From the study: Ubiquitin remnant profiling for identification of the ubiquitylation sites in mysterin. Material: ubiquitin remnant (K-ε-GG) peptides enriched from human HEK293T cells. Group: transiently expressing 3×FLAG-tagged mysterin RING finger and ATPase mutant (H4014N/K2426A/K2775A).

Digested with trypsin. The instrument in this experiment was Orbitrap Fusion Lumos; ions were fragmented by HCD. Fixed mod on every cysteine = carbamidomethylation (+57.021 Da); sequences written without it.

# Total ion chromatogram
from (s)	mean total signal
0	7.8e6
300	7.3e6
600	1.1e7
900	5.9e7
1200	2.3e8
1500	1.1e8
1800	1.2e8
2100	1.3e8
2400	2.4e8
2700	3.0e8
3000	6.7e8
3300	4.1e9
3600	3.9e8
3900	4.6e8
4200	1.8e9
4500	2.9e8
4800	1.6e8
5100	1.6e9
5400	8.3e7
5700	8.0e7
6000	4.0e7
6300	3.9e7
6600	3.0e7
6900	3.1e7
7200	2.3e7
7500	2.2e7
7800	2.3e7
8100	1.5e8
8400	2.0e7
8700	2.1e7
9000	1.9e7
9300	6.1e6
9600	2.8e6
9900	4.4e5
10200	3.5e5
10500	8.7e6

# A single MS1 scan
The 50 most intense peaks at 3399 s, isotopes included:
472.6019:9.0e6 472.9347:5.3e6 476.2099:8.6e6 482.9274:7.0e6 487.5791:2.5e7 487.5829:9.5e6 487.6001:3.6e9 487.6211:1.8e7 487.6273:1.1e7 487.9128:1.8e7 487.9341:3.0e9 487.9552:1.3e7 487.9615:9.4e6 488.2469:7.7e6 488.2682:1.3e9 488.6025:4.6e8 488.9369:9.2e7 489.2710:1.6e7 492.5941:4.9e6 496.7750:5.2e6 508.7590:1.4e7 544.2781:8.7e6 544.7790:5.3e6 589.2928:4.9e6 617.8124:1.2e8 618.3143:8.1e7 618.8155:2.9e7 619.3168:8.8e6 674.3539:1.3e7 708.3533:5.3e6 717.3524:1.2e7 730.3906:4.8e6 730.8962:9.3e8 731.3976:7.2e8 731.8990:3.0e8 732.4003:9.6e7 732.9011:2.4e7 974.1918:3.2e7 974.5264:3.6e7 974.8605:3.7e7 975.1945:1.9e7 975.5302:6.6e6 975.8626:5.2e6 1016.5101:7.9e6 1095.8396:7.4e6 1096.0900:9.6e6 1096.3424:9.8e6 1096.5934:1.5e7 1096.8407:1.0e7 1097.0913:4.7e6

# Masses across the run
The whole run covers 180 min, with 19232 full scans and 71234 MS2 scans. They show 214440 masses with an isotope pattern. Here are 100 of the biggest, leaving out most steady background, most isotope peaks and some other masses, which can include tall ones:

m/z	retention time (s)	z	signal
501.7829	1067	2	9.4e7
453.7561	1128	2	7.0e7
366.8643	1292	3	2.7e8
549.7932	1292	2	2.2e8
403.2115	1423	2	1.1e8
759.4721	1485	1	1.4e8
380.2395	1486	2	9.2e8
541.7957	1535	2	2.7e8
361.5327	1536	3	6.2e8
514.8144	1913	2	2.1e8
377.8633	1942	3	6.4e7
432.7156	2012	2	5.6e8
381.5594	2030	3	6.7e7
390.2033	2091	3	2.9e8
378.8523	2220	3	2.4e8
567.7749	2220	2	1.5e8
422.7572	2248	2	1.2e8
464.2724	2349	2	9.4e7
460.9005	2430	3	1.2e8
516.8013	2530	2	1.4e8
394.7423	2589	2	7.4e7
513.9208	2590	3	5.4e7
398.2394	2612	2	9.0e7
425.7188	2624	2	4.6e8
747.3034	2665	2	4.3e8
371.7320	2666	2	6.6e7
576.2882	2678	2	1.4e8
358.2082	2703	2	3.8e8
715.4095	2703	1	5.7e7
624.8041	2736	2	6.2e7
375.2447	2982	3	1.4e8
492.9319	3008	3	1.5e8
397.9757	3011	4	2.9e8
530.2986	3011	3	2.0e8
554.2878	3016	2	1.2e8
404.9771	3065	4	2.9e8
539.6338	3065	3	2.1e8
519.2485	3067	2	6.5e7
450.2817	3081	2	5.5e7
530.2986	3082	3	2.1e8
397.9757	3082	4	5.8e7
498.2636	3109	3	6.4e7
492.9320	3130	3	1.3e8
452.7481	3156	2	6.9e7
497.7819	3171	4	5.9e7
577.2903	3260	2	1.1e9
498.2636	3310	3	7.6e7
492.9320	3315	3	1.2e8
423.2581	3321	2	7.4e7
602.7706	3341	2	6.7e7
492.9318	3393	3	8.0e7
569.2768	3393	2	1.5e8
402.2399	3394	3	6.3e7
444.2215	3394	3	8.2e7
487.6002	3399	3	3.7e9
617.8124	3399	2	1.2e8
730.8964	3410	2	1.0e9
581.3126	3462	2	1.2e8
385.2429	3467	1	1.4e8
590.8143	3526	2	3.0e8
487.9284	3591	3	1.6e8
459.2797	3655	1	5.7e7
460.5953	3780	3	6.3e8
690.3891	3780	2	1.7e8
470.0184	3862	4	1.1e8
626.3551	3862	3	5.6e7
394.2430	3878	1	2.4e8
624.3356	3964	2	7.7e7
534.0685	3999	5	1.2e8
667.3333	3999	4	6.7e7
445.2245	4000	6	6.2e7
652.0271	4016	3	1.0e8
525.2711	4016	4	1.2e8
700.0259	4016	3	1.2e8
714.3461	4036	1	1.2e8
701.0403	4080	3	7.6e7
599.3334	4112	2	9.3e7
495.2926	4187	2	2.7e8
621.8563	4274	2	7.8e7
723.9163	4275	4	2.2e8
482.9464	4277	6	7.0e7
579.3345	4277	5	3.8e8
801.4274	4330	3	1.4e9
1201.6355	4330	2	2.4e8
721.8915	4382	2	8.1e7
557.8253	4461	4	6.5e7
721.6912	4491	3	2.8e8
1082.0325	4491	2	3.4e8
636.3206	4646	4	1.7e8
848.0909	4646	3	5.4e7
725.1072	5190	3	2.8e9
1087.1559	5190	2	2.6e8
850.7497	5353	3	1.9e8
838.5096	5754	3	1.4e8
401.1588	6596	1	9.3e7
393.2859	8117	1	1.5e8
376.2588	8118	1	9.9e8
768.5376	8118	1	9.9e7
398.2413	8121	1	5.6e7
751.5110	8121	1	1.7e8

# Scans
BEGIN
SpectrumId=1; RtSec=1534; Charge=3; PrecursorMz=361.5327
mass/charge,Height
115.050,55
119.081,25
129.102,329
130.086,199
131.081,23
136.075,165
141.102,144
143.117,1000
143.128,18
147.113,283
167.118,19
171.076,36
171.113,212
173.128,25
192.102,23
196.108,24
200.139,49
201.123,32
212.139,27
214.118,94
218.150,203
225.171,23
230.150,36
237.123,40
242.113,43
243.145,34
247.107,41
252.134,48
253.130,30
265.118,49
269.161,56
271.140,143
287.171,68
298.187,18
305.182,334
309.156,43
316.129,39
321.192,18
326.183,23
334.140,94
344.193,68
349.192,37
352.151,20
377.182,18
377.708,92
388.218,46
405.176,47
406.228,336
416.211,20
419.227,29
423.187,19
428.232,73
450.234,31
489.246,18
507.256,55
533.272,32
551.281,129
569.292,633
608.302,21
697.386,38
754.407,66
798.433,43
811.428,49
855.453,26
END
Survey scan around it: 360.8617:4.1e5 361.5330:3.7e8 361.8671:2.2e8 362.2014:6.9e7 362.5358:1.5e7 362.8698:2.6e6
Peak labels:
y1: 147.113
y2: 218.150
y7: 754.407
y7^2+: 377.708
y8: 855.453
y8^2+: 428.232
b2: 171.113
y1-18: 129.102
y1-17: 130.086
y2-17: 201.123
y8-18^2+: 419.227
a2: 143.117
a3: 200.139
int PQPDVA: 608.302
Best hit: GIGTPQPDVAK
Assignment confidence: very strong

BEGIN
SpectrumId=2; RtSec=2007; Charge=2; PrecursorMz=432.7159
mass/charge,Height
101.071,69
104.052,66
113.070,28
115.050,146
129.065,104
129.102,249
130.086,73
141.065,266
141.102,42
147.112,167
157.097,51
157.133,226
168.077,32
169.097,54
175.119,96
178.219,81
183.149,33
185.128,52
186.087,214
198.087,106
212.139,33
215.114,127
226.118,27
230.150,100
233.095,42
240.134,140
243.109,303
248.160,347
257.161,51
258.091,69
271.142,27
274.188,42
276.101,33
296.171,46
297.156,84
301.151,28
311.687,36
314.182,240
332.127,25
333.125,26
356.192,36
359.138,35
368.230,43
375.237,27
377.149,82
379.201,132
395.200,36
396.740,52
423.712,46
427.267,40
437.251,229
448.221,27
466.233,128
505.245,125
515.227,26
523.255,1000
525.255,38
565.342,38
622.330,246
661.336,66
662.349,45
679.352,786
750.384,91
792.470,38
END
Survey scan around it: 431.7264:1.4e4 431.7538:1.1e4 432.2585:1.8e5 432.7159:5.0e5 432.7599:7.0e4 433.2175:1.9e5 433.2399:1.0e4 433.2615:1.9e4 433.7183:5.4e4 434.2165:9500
Peak labels:
y1: 147.112
y2: 248.160
y3: 379.201
y4: 466.233
y5: 523.255
y6: 622.330
y7: 679.352
y8: 750.384
b2: 115.050
b3: 186.087
b4: 243.109
y1-18: 129.102
y1-17: 130.086
y2-18: 230.150
y4-18: 448.221
y5-18: 505.245
y7-18: 661.336
y9-18^2+: 395.200
b3-18: 168.077
a4: 215.114
precursor-18^2+: 423.712
int GA-28: 101.071
int GA: 129.065
int GV: 157.097
int MT: 233.095
int GSM-18: 258.091
int GSM: 276.101
int GVGS: 301.151
int GSMT: 377.149
Imm-M: 104.052
Best hit: GGAGVGSMTK
Assignment confidence: very strong

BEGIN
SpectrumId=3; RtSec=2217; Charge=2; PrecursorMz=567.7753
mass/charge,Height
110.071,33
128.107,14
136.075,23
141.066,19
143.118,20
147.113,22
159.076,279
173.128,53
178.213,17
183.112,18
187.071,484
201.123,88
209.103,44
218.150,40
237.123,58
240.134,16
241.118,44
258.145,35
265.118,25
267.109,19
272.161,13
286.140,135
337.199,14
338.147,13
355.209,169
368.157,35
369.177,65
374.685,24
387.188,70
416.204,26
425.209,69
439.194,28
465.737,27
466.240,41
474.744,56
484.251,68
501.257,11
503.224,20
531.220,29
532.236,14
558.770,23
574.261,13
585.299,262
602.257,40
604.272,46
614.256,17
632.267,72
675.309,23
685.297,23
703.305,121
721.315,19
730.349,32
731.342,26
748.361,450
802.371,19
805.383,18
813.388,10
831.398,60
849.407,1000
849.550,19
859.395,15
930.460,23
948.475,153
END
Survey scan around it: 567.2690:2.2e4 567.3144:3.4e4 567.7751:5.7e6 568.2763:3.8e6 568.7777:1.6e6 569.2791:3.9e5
Peak labels:
y1: 147.113
y2: 218.150
y3: 355.209
y4: 484.251
y5: 585.299
y6: 748.361
y6^2+: 374.685
y7: 849.407
y7^2+: 425.209
y8: 948.475
y8^2+: 474.744
b2: 187.071
b3: 286.140
b4: 387.188
y2-17: 201.123
y3-18: 337.199
y4-18: 466.240
y6-18: 730.349
y6-17: 731.342
y7-18: 831.398
y7-18^2+: 416.204
y8-18: 930.460
y8-18^2+: 465.737
y9-18^2+: 501.257
b4-18: 369.177
b5-18: 532.236
a2: 159.076
a3: 258.145
precursor-18^2+: 558.770
int HA: 209.103
int TY-28: 237.123
int TY: 265.118
int EH: 267.109
int AVT: 272.161
int EHA: 338.147
int TEH: 368.157
int TEHA: 439.194
int YTEH: 531.220
Imm-H: 110.071
Imm-Y: 136.075
Best hit: DAVTYTEHAK
Assignment confidence: very strong

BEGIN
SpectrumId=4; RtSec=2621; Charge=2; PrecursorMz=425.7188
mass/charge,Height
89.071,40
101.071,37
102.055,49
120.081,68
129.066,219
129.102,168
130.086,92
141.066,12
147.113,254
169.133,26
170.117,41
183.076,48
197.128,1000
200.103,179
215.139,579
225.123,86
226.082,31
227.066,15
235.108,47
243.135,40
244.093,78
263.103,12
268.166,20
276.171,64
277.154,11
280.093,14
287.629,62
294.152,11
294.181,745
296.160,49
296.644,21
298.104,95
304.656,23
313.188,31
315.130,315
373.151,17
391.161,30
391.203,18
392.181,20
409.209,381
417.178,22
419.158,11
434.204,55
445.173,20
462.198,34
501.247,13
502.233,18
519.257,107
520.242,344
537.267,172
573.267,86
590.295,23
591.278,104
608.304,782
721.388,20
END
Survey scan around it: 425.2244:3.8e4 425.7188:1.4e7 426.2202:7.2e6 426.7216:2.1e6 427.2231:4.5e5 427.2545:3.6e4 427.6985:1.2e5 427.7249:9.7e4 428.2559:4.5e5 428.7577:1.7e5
Peak labels:
y1: 147.113
y2: 294.181
y3: 409.209
y4: 537.267
y5: 608.304
y5^2+: 304.656
y6: 721.388
b2: 243.135
y1-18: 129.102
y1-17: 130.086
y2-18: 276.171
y2-17: 277.154
y3-17: 392.181
y4-18: 519.257
y4-17: 520.242
y5-18: 590.295
y5-17: 591.278
b2-18: 225.123
b3-18: 296.160
a1: 102.055
a2: 215.139
int AQ: 200.103
int DF-28: 235.108
int QD: 244.093
int DF: 263.103
int IAQ: 313.188
int AQD: 315.130
int QDF: 391.161
int AQDF: 462.198
Imm-Q: 101.071
Imm-F: 120.081
Best hit: EIAQDFK
Assignment confidence: very strong

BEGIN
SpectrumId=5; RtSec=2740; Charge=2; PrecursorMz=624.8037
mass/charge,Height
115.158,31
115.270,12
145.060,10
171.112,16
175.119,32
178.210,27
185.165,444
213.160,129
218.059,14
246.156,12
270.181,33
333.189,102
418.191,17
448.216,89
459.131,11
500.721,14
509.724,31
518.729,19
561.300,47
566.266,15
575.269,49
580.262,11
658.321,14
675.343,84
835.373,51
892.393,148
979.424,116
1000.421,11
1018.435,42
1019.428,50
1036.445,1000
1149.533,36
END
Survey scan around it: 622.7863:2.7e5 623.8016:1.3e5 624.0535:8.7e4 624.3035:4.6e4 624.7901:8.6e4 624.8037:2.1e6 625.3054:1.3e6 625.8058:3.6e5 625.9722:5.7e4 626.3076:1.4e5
Peak labels:
y1: 175.119
y2: 246.156
y3: 333.189
y4: 448.216
y5: 561.300
y6: 675.343
y7: 835.373
y7^2+: 418.191
y8: 892.393
y9: 979.424
y10: 1036.445
y10^2+: 518.729
y11: 1149.533
y11^2+: 575.269
b2: 213.160
b3: 270.181
y6-17: 658.321
y10-18: 1018.435
y10-17: 1019.428
y10-18^2+: 509.724
y11-18^2+: 566.266
a2: 185.165
int GS: 145.060
int IG: 171.112
int GC: 218.059
Best hit: VIGSGCNLDSAR
Assignment confidence: very strong

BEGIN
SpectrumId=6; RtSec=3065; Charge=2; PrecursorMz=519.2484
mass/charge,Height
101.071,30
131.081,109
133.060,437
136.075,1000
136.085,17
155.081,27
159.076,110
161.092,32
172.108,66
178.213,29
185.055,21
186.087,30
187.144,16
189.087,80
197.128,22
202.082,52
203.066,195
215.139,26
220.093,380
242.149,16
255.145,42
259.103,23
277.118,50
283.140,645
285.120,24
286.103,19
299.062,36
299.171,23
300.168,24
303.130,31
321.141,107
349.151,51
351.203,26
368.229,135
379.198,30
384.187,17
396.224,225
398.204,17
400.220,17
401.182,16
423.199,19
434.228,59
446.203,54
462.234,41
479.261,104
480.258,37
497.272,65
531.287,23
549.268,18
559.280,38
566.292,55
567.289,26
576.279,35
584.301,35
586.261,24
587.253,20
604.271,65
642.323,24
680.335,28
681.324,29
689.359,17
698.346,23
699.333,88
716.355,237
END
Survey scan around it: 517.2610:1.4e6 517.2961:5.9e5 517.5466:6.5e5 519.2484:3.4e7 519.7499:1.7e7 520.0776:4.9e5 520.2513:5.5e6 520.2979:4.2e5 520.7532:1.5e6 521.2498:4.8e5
Peak labels:
y1: 133.060
y2: 220.093
y3: 321.141
y4: 434.228
y7: 716.355
b2: 159.076
b6: 604.271
y2-18: 202.082
y2-17: 203.066
y3-18: 303.130
y7-18: 698.346
b4-18: 401.182
b6-18: 586.261
a2: 131.081
a6: 576.279
int PG: 155.081
int TS-28: 161.092
int GQ: 186.087
int IT-28: 187.144
int TS: 189.087
int IT-18: 197.128
int IT: 215.139
int QI: 242.149
int PGQ: 283.140
int GQI: 299.171
int PGQI: 396.224
int GQIT: 400.220
int YPGQ: 446.203
int PGQIT: 497.272
int PGQITS: 584.301
Imm-Q: 101.071
Imm-Y: 136.075
Best hit: SAYPGQITSN
Assignment confidence: very strong

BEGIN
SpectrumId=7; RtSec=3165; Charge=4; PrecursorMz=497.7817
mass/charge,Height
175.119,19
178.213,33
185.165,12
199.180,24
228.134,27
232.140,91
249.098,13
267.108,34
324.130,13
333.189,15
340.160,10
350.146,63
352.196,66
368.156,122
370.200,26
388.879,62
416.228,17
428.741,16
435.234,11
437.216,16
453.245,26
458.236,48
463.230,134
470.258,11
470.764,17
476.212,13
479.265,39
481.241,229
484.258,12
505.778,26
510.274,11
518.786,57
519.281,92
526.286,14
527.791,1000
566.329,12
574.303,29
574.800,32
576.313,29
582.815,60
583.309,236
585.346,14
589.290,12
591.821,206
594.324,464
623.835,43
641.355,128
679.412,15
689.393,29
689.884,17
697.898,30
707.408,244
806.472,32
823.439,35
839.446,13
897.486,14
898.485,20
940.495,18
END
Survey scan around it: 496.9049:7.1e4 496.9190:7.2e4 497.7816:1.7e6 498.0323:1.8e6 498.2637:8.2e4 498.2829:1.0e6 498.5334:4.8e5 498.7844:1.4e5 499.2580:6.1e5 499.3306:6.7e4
Peak labels:
y1: 175.119
y2: 232.140
y4: 458.236
y6^2+: 428.741
y7^2+: 479.265
y8^2+: 527.791
y8^3+: 352.196
y9^2+: 591.821
y10^2+: 641.355
y11^2+: 697.898
b2: 267.108
b3: 368.156
b4: 481.241
b5: 594.324
b6: 707.408
b7: 806.472
y6-17: 839.446
y7-17: 940.495
y7-18^2+: 470.258
y8-18^2+: 518.786
y8-17^2+: 519.281
y9-18^2+: 582.815
y9-17^2+: 583.309
b2-18: 249.098
b3-18: 350.146
b4-18: 463.230
b5-18: 576.313
b6-18: 689.393
a3: 340.160
a4: 453.245
a5: 566.329
a6: 679.412
int VQ: 228.134
int PTK(+114.04)RPE: 823.439
Best hit: (+42.01)-SHTILLVQPTK(+114.04)RPEGR
Assignment confidence: very strong

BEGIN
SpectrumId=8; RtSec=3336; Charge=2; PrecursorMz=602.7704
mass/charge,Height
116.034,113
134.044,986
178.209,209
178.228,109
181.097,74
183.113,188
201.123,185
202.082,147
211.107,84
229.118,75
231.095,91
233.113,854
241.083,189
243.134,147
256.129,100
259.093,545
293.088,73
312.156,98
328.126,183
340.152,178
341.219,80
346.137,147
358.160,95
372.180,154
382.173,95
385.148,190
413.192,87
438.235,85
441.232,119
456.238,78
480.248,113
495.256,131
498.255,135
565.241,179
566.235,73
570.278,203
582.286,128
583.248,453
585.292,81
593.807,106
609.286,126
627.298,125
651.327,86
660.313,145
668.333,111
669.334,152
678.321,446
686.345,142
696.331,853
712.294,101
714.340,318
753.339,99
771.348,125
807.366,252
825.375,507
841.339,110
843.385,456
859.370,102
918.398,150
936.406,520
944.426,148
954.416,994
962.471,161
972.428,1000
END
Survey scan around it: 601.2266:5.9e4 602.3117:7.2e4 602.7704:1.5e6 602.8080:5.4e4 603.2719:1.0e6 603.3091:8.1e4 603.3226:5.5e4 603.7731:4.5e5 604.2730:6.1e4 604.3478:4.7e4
Peak labels:
y1: 134.044
y2: 233.113
b3: 202.082
b5: 346.137
b9: 714.340
b10: 843.385
b11: 972.428
y1-18: 116.034
b5-18: 328.126
b6-18: 385.148
b8-18: 583.248
b9-18: 696.331
b10-18: 825.375
b11-18: 954.416
a9: 686.345
a11: 944.426
int EV-28: 201.123
int EV-18: 211.107
int EV: 229.118
int EE-28: 231.095
int EE-18: 241.083
int IE: 243.134
int GPT: 256.129
int EE: 259.093
int EEV-18: 340.152
int EEV: 358.160
int PTIE: 441.232
int PTIEE: 570.278
Best hit: GGSGSGPTIEEVD
Assignment confidence: very strong

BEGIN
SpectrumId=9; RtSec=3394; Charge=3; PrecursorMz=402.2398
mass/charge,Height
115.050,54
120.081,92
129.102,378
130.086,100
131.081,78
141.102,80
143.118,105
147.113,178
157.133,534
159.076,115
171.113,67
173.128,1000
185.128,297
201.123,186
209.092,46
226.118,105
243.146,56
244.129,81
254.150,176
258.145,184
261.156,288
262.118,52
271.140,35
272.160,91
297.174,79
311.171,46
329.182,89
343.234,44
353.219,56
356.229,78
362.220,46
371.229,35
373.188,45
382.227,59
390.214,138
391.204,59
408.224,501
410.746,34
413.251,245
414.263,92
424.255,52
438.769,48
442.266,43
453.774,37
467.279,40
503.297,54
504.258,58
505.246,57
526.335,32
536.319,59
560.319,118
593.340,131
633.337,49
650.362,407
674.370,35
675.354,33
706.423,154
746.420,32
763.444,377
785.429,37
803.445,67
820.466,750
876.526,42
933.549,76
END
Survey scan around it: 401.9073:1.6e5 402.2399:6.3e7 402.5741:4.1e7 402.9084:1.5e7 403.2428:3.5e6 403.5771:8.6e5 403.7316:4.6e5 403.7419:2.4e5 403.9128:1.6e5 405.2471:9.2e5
Peak labels:
y1: 147.113
y2: 261.156
y2^2+: 131.081
y3: 408.224
y4: 650.362
y5: 763.444
y5^2+: 382.227
y6: 820.466
y7: 933.549
y7^2+: 467.279
b2: 185.128
b3: 272.160
b5: 442.266
y1-18: 129.102
y1-17: 130.086
y2-18: 243.146
y2-17: 244.129
y3-18: 390.214
y4-17: 633.337
y5-17: 746.420
y6-17: 803.445
b3-18: 254.150
b5-18: 424.255
a2: 157.133
int LG-28: 143.118
int AS: 159.076
int LG: 171.113
int SL-28: 173.128
int SL: 201.123
int SLG: 258.145
int FN: 262.118
int ASLG: 329.182
int LK(+114.04): 356.229
int SLGL: 371.229
int GLK(+114.04): 413.251
int LK(+114.04)F: 503.297
int K(+114.04)FN: 504.258
int LGLK(+114.04): 526.335
int GLK(+114.04)F: 560.319
Imm-F: 120.081
Best hit: LASLGLK(+114.04)FNK
Assignment confidence: very strong

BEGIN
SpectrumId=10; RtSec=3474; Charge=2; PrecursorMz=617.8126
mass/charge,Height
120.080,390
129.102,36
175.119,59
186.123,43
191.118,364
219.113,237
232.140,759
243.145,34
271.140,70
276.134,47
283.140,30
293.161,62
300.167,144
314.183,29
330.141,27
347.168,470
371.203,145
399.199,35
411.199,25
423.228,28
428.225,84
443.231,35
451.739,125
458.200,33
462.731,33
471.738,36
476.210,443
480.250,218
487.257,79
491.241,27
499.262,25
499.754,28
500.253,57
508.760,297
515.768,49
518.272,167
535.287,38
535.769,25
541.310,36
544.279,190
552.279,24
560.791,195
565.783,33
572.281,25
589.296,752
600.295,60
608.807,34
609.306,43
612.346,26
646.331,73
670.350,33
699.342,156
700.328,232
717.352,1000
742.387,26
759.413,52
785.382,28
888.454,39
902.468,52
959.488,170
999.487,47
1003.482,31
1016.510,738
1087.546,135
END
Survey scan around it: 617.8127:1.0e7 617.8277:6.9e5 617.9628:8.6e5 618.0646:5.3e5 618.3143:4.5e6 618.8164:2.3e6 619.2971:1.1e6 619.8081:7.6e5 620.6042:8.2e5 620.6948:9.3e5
Peak labels:
y1: 175.119
y2: 232.140
y3: 347.168
y4: 476.210
y5: 589.296
y6: 717.352
y7: 959.488
y7^2+: 480.250
y8: 1016.510
y8^2+: 508.760
y9: 1087.546
y9^2+: 544.279
b2: 219.113
b3: 276.134
b4: 518.272
b5: 646.331
b6: 759.413
b7: 888.454
b8: 1003.482
y3-17: 330.141
y4-18: 458.200
y6-18: 699.342
y6-17: 700.328
y7-17^2+: 471.738
y8-17: 999.487
y8-18^2+: 499.754
y9-17^2+: 535.769
b6-17: 742.387
b6-18^2+: 371.203
a2: 191.118
precursor-18^2+: 608.807
int GK(+114.04): 300.167
int GK(+114.04)Q: 428.225
int AGK(+114.04)Q: 499.262
int GK(+114.04)QL: 541.310
Imm-F: 120.080
precursor-18^2+ iso1: 609.306
Best hit: FAGK(+114.04)QLEDGR
Assignment confidence: very strong

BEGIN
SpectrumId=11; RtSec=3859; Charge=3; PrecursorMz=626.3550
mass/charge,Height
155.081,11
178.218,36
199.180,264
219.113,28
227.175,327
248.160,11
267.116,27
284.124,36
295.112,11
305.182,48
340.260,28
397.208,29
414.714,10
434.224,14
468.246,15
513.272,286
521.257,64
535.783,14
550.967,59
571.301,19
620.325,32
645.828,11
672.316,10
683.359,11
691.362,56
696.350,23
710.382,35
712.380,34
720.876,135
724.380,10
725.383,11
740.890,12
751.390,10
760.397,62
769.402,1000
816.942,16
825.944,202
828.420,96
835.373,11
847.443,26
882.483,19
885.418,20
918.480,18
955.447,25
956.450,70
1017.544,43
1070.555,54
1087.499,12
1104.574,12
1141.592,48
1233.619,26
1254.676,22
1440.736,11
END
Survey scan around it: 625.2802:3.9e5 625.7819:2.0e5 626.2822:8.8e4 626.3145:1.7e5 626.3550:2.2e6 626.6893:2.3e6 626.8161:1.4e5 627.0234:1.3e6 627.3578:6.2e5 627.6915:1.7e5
Peak labels:
y2: 248.160
y3: 305.182
y4: 434.224
y5: 521.257
y6: 620.325
y7: 691.362
y8: 828.420
y8^2+: 414.714
y9: 1070.555
y9^2+: 535.783
y10: 1141.592
y10^2+: 571.301
y11: 1254.676
y13: 1440.736
y13^2+: 720.876
y14^2+: 769.402
y14^3+: 513.272
y15^2+: 825.944
y15^3+: 550.967
y16^2+: 882.483
b2: 227.175
b3: 340.260
y12-18^2+: 683.359
y14-18^2+: 760.397
y15-18^2+: 816.942
a2: 199.180
int PG: 155.081
int PGE: 284.124
int LPGE: 397.208
int PGELA: 468.246
int PGELAK(+114.04): 710.382
Best hit: LLLPGELAK(+114.04)HAVSEGTK
Assignment confidence: very strong

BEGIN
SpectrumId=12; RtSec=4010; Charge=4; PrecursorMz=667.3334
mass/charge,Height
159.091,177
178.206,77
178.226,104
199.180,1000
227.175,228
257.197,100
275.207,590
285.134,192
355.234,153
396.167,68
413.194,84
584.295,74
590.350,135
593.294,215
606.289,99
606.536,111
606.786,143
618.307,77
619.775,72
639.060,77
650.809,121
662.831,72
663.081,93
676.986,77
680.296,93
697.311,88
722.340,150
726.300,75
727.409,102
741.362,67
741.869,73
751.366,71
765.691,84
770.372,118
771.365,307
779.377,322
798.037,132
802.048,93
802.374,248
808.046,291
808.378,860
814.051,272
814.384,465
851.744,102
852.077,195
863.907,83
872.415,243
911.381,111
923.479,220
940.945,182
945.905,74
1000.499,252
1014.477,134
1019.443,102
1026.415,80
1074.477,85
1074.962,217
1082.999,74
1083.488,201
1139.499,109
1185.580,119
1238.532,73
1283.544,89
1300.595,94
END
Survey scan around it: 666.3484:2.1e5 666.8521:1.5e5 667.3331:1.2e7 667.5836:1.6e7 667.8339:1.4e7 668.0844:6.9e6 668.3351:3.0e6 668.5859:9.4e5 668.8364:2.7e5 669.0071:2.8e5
Peak labels:
y2: 275.207
y5: 590.350
y6: 727.409
y9: 1000.499
y11: 1185.580
y11^2+: 593.294
y12: 1300.595
y12^2+: 650.809
y15^2+: 779.377
y16^2+: 872.415
y17^2+: 940.945
y18^2+: 1014.477
y19^2+: 1082.999
y19^3+: 722.340
y20^3+: 771.365
y21^3+: 814.051
y22^3+: 851.744
y22^4+: 639.060
b2: 227.175
b3: 355.234
b7: 923.479
b12^2+: 741.362
b21^3+: 798.037
y2-18: 257.197
y11-18^2+: 584.295
y14-18^2+: 741.869
y15-18^2+: 770.372
y16-17^2+: 863.907
b10-18^2+: 618.307
a2: 199.180
precursor-18^4+: 662.831
precursor-17^4+: 663.081
int FH: 285.134
int QFH: 413.194
Imm-W: 159.091
y21^3+ iso1: 814.384
y22^3+ iso1: 852.077
Best hit: LIQFHFHWGSLDGQGSEHTVDKK
Assignment confidence: very strong

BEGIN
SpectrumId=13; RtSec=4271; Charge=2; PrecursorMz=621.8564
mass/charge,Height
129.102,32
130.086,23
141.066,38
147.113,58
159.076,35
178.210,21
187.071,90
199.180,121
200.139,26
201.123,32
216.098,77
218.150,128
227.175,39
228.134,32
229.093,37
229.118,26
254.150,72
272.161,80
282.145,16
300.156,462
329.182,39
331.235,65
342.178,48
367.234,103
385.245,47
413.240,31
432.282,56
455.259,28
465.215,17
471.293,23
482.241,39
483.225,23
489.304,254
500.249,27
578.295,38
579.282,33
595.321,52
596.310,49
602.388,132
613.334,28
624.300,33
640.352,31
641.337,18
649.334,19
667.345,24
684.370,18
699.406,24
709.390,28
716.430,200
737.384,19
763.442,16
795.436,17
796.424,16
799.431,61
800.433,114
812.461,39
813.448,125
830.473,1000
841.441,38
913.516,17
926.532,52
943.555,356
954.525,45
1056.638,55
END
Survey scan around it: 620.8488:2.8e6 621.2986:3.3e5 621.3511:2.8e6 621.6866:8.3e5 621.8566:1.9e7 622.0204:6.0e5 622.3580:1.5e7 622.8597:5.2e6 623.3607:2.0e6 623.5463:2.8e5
Peak labels:
y1: 147.113
y2: 218.150
y3: 331.235
y4: 432.282
y5: 489.304
y6: 602.388
y7: 716.430
y8: 830.473
y9: 943.555
y10: 1056.638
b2: 187.071
b3: 300.156
b4: 413.240
y1-18: 129.102
y1-17: 130.086
y2-18: 200.139
y2-17: 201.123
y5-18: 471.293
y7-17: 699.406
y8-18: 812.461
y8-17: 813.448
y9-17: 926.532
b3-18: 282.145
b6-17: 624.300
b7-17: 737.384
a2: 159.076
a3: 272.161
a4: 385.245
int LI-28: 199.180
int LI: 227.175
int IN: 228.134
int NN: 229.093
int DL: 229.118
int INN: 342.178
int LINN: 455.259
Best hit: ADLINNLGTIAK
Assignment confidence: very strong

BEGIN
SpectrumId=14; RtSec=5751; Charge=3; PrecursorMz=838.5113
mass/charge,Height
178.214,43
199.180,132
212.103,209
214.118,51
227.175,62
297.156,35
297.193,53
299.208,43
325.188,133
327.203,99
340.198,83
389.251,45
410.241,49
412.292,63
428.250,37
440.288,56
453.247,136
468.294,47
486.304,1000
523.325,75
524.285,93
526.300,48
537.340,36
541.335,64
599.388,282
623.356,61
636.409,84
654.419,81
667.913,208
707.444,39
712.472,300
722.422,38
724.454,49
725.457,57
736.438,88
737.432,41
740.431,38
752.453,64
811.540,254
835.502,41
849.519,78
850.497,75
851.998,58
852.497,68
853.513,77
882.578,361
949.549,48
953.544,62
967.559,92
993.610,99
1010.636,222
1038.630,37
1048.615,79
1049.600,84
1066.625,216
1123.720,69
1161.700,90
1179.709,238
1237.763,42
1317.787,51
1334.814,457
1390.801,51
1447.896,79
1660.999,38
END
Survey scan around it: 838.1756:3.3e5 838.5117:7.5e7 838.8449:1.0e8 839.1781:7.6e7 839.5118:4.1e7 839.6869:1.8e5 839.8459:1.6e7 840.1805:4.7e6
Peak labels:
y2: 389.251
y3: 486.304
y4: 599.388
y5: 712.472
y6: 811.540
y7: 882.578
y8: 1010.636
y9: 1123.720
y10: 1237.763
y11: 1334.814
y11^2+: 667.913
y12: 1447.896
y12^2+: 724.454
y15: 1660.999
b2: 227.175
b5: 440.288
b6: 541.335
b7: 654.419
b8: 725.457
b9: 853.513
b11: 967.559
b12: 1066.625
b13: 1179.709
b15: 1390.801
y3-18: 468.294
y8-17: 993.610
y11-17: 1317.787
b6-18: 523.325
b7-18: 636.409
b8-18: 707.444
b9-18: 835.502
b11-18: 949.549
b12-18: 1048.615
b12-17: 1049.600
b13-18: 1161.700
a2: 199.180
a5: 412.292
a12: 1038.630
int PN: 212.103
int GGV: 214.118
int LPN: 325.188
int LGGV: 327.203
int PK(+114.04): 340.198
int PNIQ: 453.247
int PNIQA: 524.285
int PNIQAV: 623.356
Best hit: LLGGVTIAQGGVLPNIQAVLLPK(+114.04)K
Assignment confidence: very strong

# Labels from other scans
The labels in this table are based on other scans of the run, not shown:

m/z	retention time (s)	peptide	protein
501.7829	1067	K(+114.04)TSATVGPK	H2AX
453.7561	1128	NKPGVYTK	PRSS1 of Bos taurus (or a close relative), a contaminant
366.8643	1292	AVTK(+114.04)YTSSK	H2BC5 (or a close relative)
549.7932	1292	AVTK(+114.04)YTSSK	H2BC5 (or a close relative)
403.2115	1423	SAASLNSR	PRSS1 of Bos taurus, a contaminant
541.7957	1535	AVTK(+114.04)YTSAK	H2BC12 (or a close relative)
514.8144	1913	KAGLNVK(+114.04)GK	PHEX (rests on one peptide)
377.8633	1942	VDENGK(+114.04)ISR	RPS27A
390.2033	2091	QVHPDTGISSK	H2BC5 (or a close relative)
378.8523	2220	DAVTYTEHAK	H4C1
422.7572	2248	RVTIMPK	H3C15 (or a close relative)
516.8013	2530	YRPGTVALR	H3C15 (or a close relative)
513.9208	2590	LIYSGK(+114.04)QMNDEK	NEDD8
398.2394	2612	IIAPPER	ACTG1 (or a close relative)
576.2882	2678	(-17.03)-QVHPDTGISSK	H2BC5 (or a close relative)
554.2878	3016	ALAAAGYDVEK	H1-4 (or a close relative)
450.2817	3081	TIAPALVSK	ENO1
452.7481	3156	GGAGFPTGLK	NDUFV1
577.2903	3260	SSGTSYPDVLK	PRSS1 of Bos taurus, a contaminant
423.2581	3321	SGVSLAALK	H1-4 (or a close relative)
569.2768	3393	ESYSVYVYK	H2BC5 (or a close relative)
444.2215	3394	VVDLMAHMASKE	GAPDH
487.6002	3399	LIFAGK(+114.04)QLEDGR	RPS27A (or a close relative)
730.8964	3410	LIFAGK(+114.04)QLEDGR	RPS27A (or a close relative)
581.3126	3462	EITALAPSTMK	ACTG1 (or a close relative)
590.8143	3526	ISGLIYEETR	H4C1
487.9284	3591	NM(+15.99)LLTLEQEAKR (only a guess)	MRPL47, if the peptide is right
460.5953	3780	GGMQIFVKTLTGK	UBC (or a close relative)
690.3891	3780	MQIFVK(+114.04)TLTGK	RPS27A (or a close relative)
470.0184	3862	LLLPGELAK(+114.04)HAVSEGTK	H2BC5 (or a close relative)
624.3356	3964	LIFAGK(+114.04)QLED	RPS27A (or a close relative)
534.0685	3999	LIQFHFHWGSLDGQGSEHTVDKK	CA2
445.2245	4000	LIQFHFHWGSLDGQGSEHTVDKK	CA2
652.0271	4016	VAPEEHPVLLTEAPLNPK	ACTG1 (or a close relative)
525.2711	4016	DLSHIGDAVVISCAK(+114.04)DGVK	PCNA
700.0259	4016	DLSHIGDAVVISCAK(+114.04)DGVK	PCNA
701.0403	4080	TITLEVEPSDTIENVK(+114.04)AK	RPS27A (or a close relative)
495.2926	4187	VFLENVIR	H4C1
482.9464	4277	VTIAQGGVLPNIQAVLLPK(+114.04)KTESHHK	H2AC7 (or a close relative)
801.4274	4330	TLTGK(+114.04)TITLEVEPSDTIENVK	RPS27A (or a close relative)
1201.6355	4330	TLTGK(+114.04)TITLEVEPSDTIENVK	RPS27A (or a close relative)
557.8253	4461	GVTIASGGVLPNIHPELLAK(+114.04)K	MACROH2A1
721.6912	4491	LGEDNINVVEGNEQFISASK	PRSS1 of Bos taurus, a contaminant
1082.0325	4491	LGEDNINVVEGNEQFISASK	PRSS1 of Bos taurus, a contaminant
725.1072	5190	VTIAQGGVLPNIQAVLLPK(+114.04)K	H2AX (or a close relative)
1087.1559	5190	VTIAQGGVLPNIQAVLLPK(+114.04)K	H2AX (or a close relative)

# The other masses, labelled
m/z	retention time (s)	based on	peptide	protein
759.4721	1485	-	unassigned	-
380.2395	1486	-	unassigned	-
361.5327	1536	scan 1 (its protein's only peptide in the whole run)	GIGTPQPDVAK	ZHX2 (rests on one peptide)
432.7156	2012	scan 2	GGAGVGSMTK	RPS19
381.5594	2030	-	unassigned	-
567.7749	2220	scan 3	DAVTYTEHAK	H4C1
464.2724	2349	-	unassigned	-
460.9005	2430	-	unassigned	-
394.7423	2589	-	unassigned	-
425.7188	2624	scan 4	EIAQDFK	H3C15 (or a close relative)
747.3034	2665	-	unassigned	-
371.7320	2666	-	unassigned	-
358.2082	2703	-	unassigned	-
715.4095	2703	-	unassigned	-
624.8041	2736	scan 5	VIGSGCNLDSAR	LDHA (or a close relative)
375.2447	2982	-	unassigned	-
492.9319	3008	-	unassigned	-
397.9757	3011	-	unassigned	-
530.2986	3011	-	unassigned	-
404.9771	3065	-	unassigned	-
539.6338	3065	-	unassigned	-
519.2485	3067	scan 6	SAYPGQITSN	PRSS1 of Bos taurus, a contaminant
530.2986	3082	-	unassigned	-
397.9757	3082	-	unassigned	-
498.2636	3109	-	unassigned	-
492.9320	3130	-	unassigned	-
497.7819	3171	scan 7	(+42.01)-SHTILLVQPTK(+114.04)RPEGR	ERH
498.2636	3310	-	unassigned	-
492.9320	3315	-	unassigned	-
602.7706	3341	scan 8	GGSGSGPTIEEVD	HSPA1A
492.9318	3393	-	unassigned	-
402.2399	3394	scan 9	LASLGLK(+114.04)FNK	PGAM5
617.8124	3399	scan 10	FAGK(+114.04)QLEDGR	RPS27A (or a close relative)
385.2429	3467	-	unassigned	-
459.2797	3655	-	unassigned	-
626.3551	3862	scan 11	LLLPGELAK(+114.04)HAVSEGTK	H2BC5 (or a close relative)
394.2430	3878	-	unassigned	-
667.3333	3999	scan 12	LIQFHFHWGSLDGQGSEHTVDKK	CA2
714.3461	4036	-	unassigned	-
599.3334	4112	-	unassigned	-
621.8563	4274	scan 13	ADLINNLGTIAK	HSP90AB1 (or a close relative)
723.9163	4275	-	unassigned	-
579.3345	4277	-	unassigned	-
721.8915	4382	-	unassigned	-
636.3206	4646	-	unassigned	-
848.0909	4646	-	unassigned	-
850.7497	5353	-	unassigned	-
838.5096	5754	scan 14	LLGGVTIAQGGVLPNIQAVLLPK(+114.04)K	H2AX (or a close relative)
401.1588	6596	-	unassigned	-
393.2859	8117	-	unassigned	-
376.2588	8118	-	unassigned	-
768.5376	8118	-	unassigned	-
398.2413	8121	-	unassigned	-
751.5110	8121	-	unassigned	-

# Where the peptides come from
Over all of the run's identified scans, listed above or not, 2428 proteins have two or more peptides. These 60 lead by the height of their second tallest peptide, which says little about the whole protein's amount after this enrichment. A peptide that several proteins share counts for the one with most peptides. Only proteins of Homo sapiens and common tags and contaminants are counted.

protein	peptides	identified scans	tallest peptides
Ubiquitin-ribosomal protein eS31 fusion protein (RPS27A, P62979)	48	473	3.7e9 1.8e9 1.4e9
Histone H2AX (H2AX, P16104)	30	154	2.8e9 4.9e8 2.2e8
Histone H2B type 1-D (H2BC5, P58876)	24	110	5.0e8 4.2e8 2.9e8
Serine protease 1 (PRSS1, P00760, Bos taurus), a common contaminant	34	335	1.1e9 3.4e8 2.5e8
Histone H3.2 (H3C15, Q71DI3)	22	46	4.6e8 3.3e8 1.4e8
Histone H4 (H4C1, P62805)	19	75	7.2e8 3.0e8 2.7e8
Histone H1.4 (H1-4, P10412)	26	60	5.5e8 1.2e8 7.4e7
Actin, cytoplasmic 2 (ACTG1, P63261)	43	160	1.2e8 1.1e8 1.0e8
Glyceraldehyde-3-phosphate dehydrogenase (GAPDH, P04406)	39	110	8.2e7 7.4e7 3.1e7
Heat shock 70 kDa protein 1A (HSPA1A, P0DMV8)	57	144	6.7e7 4.9e7 4.3e7
Elongation factor 1-alpha 1 (EEF1A1, P68104) (or a close relative)	47	236	8.6e7 4.6e7 3.7e7
Alpha-enolase (ENO1, P06733)	47	108	5.5e7 4.5e7 3.2e7
Heat shock protein HSP 90-beta (HSP90AB1, P08238)	86	177	7.8e7 4.4e7 3.7e7
Heterogeneous nuclear ribonucleoproteins A2/B1 (HNRNPA2B1, P22626)	27	80	5.0e7 3.8e7 3.0e7
Carbonic anhydrase 2 (CA2, P00918)	20	92	1.2e8 3.5e7 7.8e6
Tubulin beta chain (TUBB, P07437)	40	147	3.1e7 3.0e7 2.9e7
Nucleophosmin (NPM1, P06748)	21	59	2.9e7 2.6e7 1.7e7
Triosephosphate isomerase (TPI1, P60174)	27	54	2.8e7 2.6e7 1.2e7
Histone H2B type 1-J (H2BC11, P06899) (or a close relative)	2	4	2.9e7 2.6e7
L-lactate dehydrogenase A chain (LDHA, P00338)	32	59	6.2e7 2.5e7 1.4e7
Tubulin alpha-1A chain (TUBA1A, Q71U36) (or a close relative)	44	175	4.3e7 2.4e7 2.3e7
Peroxiredoxin-1 (PRDX1, Q06830)	27	49	2.4e7 2.4e7 1.9e7
Small ribosomal subunit protein uS10 (RPS20, P60866)	8	18	2.6e7 2.4e7 5.6e6
ADP/ATP translocase 2 (SLC25A5, P05141)	24	58	2.6e7 2.3e7 2.1e7
Histone H2A.Z (H2AZ1, P0C0S5)	6	11	3.3e7 2.3e7 1.5e7
Heterogeneous nuclear ribonucleoprotein A1 (HNRNPA1, P09651)	35	105	2.8e7 2.2e7 2.0e7
Histone H2A type 1-D (H2AC7, P20671) (or a close relative)	7	66	7.0e7 2.1e7 1.1e6
Fructose-bisphosphate aldolase A (ALDOA, P04075)	48	91	3.4e7 2.0e7 9.1e6
Peptidyl-prolyl cis-trans isomerase A (PPIA, P62937)	20	44	2.1e7 2.0e7 1.9e7
Profilin-1 (PFN1, P07737)	17	36	2.0e7 2.0e7 1.1e7
Heat shock cognate 71 kDa protein (HSPA8, P11142)	54	121	2.0e7 1.9e7 1.6e7
Core histone macro-H2A.1 (MACROH2A1, O75367)	25	57	6.5e7 1.9e7 1.3e7
Small ribosomal subunit protein uS5 (RPS2, P15880)	20	40	3.5e7 1.9e7 1.1e7
Ubiquitin-like protein NEDD8 (NEDD8, Q15843)	11	33	5.4e7 1.9e7 4.3e6
SERPINE1 mRNA-binding protein 1 (SERBP1, Q8NC51)	25	45	1.9e7 1.8e7 4.0e6
GTP-binding nuclear protein Ran (RAN, P62826)	23	35	1.9e7 1.8e7 1.6e7
Protein S100-A11 (S100A11, P31949)	8	19	4.7e7 1.8e7 1.1e7
L-lactate dehydrogenase B chain (LDHB, P07195)	23	46	3.6e7 1.7e7 1.6e7
10 kDa heat shock protein, mitochondrial (HSPE1, P61604)	10	21	2.2e7 1.7e7 6.6e6
Heterogeneous nuclear ribonucleoprotein D0 (HNRNPD, Q14103)	21	36	2.0e7 1.6e7 1.3e7
Heterogeneous nuclear ribonucleoprotein A/B (HNRNPAB, Q99729)	18	30	1.9e7 1.6e7 7.1e6
60 kDa heat shock protein, mitochondrial (HSPD1, P10809)	48	102	2.1e7 1.5e7 1.5e7
Isoform 3 of Nucleoside diphosphate kinase B (NME2, P22392-2) (or a close relative)	23	49	2.0e7 1.5e7 1.4e7
14-3-3 protein epsilon (YWHAE, P62258)	35	82	1.6e7 1.4e7 1.4e7
Proteasomal ubiquitin receptor ADRM1 (ADRM1, Q16186)	9	16	2.2e7 1.4e7 2.7e6
Nucleolin (NCL, P19338)	44	69	2.2e7 1.3e7 1.2e7
Elongation factor 2 (EEF2, P13639)	76	155	1.5e7 1.2e7 1.2e7
Vimentin (VIM, P08670)	60	116	1.6e7 1.2e7 1.1e7
Heat shock protein HSP 90-alpha (HSP90AA1, P07900)	38	82	1.3e7 1.2e7 1.2e7
Phosphoglycerate kinase 1 (PGK1, P00558)	36	63	1.9e7 1.2e7 8.7e6
Poly [ADP-ribose] polymerase 1 (PARP1, P09874)	89	167	2.2e7 1.1e7 7.6e6
Transitional endoplasmic reticulum ATPase (VCP, P55072)	59	86	1.7e7 1.1e7 8.2e6
Phosphoglycerate mutase 1 (PGAM1, P18669)	22	44	5.3e7 1.1e7 5.6e6
14-3-3 protein zeta/delta (YWHAZ, P63104)	22	41	5.2e7 1.1e7 8.4e6
Large ribosomal subunit protein eL30 (RPL30, P62888)	15	33	2.1e7 1.1e7 6.6e6
Small ubiquitin-related modifier 2 (SUMO2, P61956)	10	22	1.6e7 1.1e7 8.5e6
Creatine kinase B-type (CKB, P12277)	33	94	1.5e7 1.0e7 9.7e6
Heterogeneous nuclear ribonucleoprotein K (HNRNPK, P61978)	34	64	2.1e7 1.0e7 7.8e6
Heterogeneous nuclear ribonucleoprotein M (HNRNPM, P52272)	54	94	1.1e7 9.8e6 6.4e6
Heterogeneous nuclear ribonucleoproteins C1/C2 (HNRNPC, P07910)	31	56	1.0e7 9.8e6 8.7e6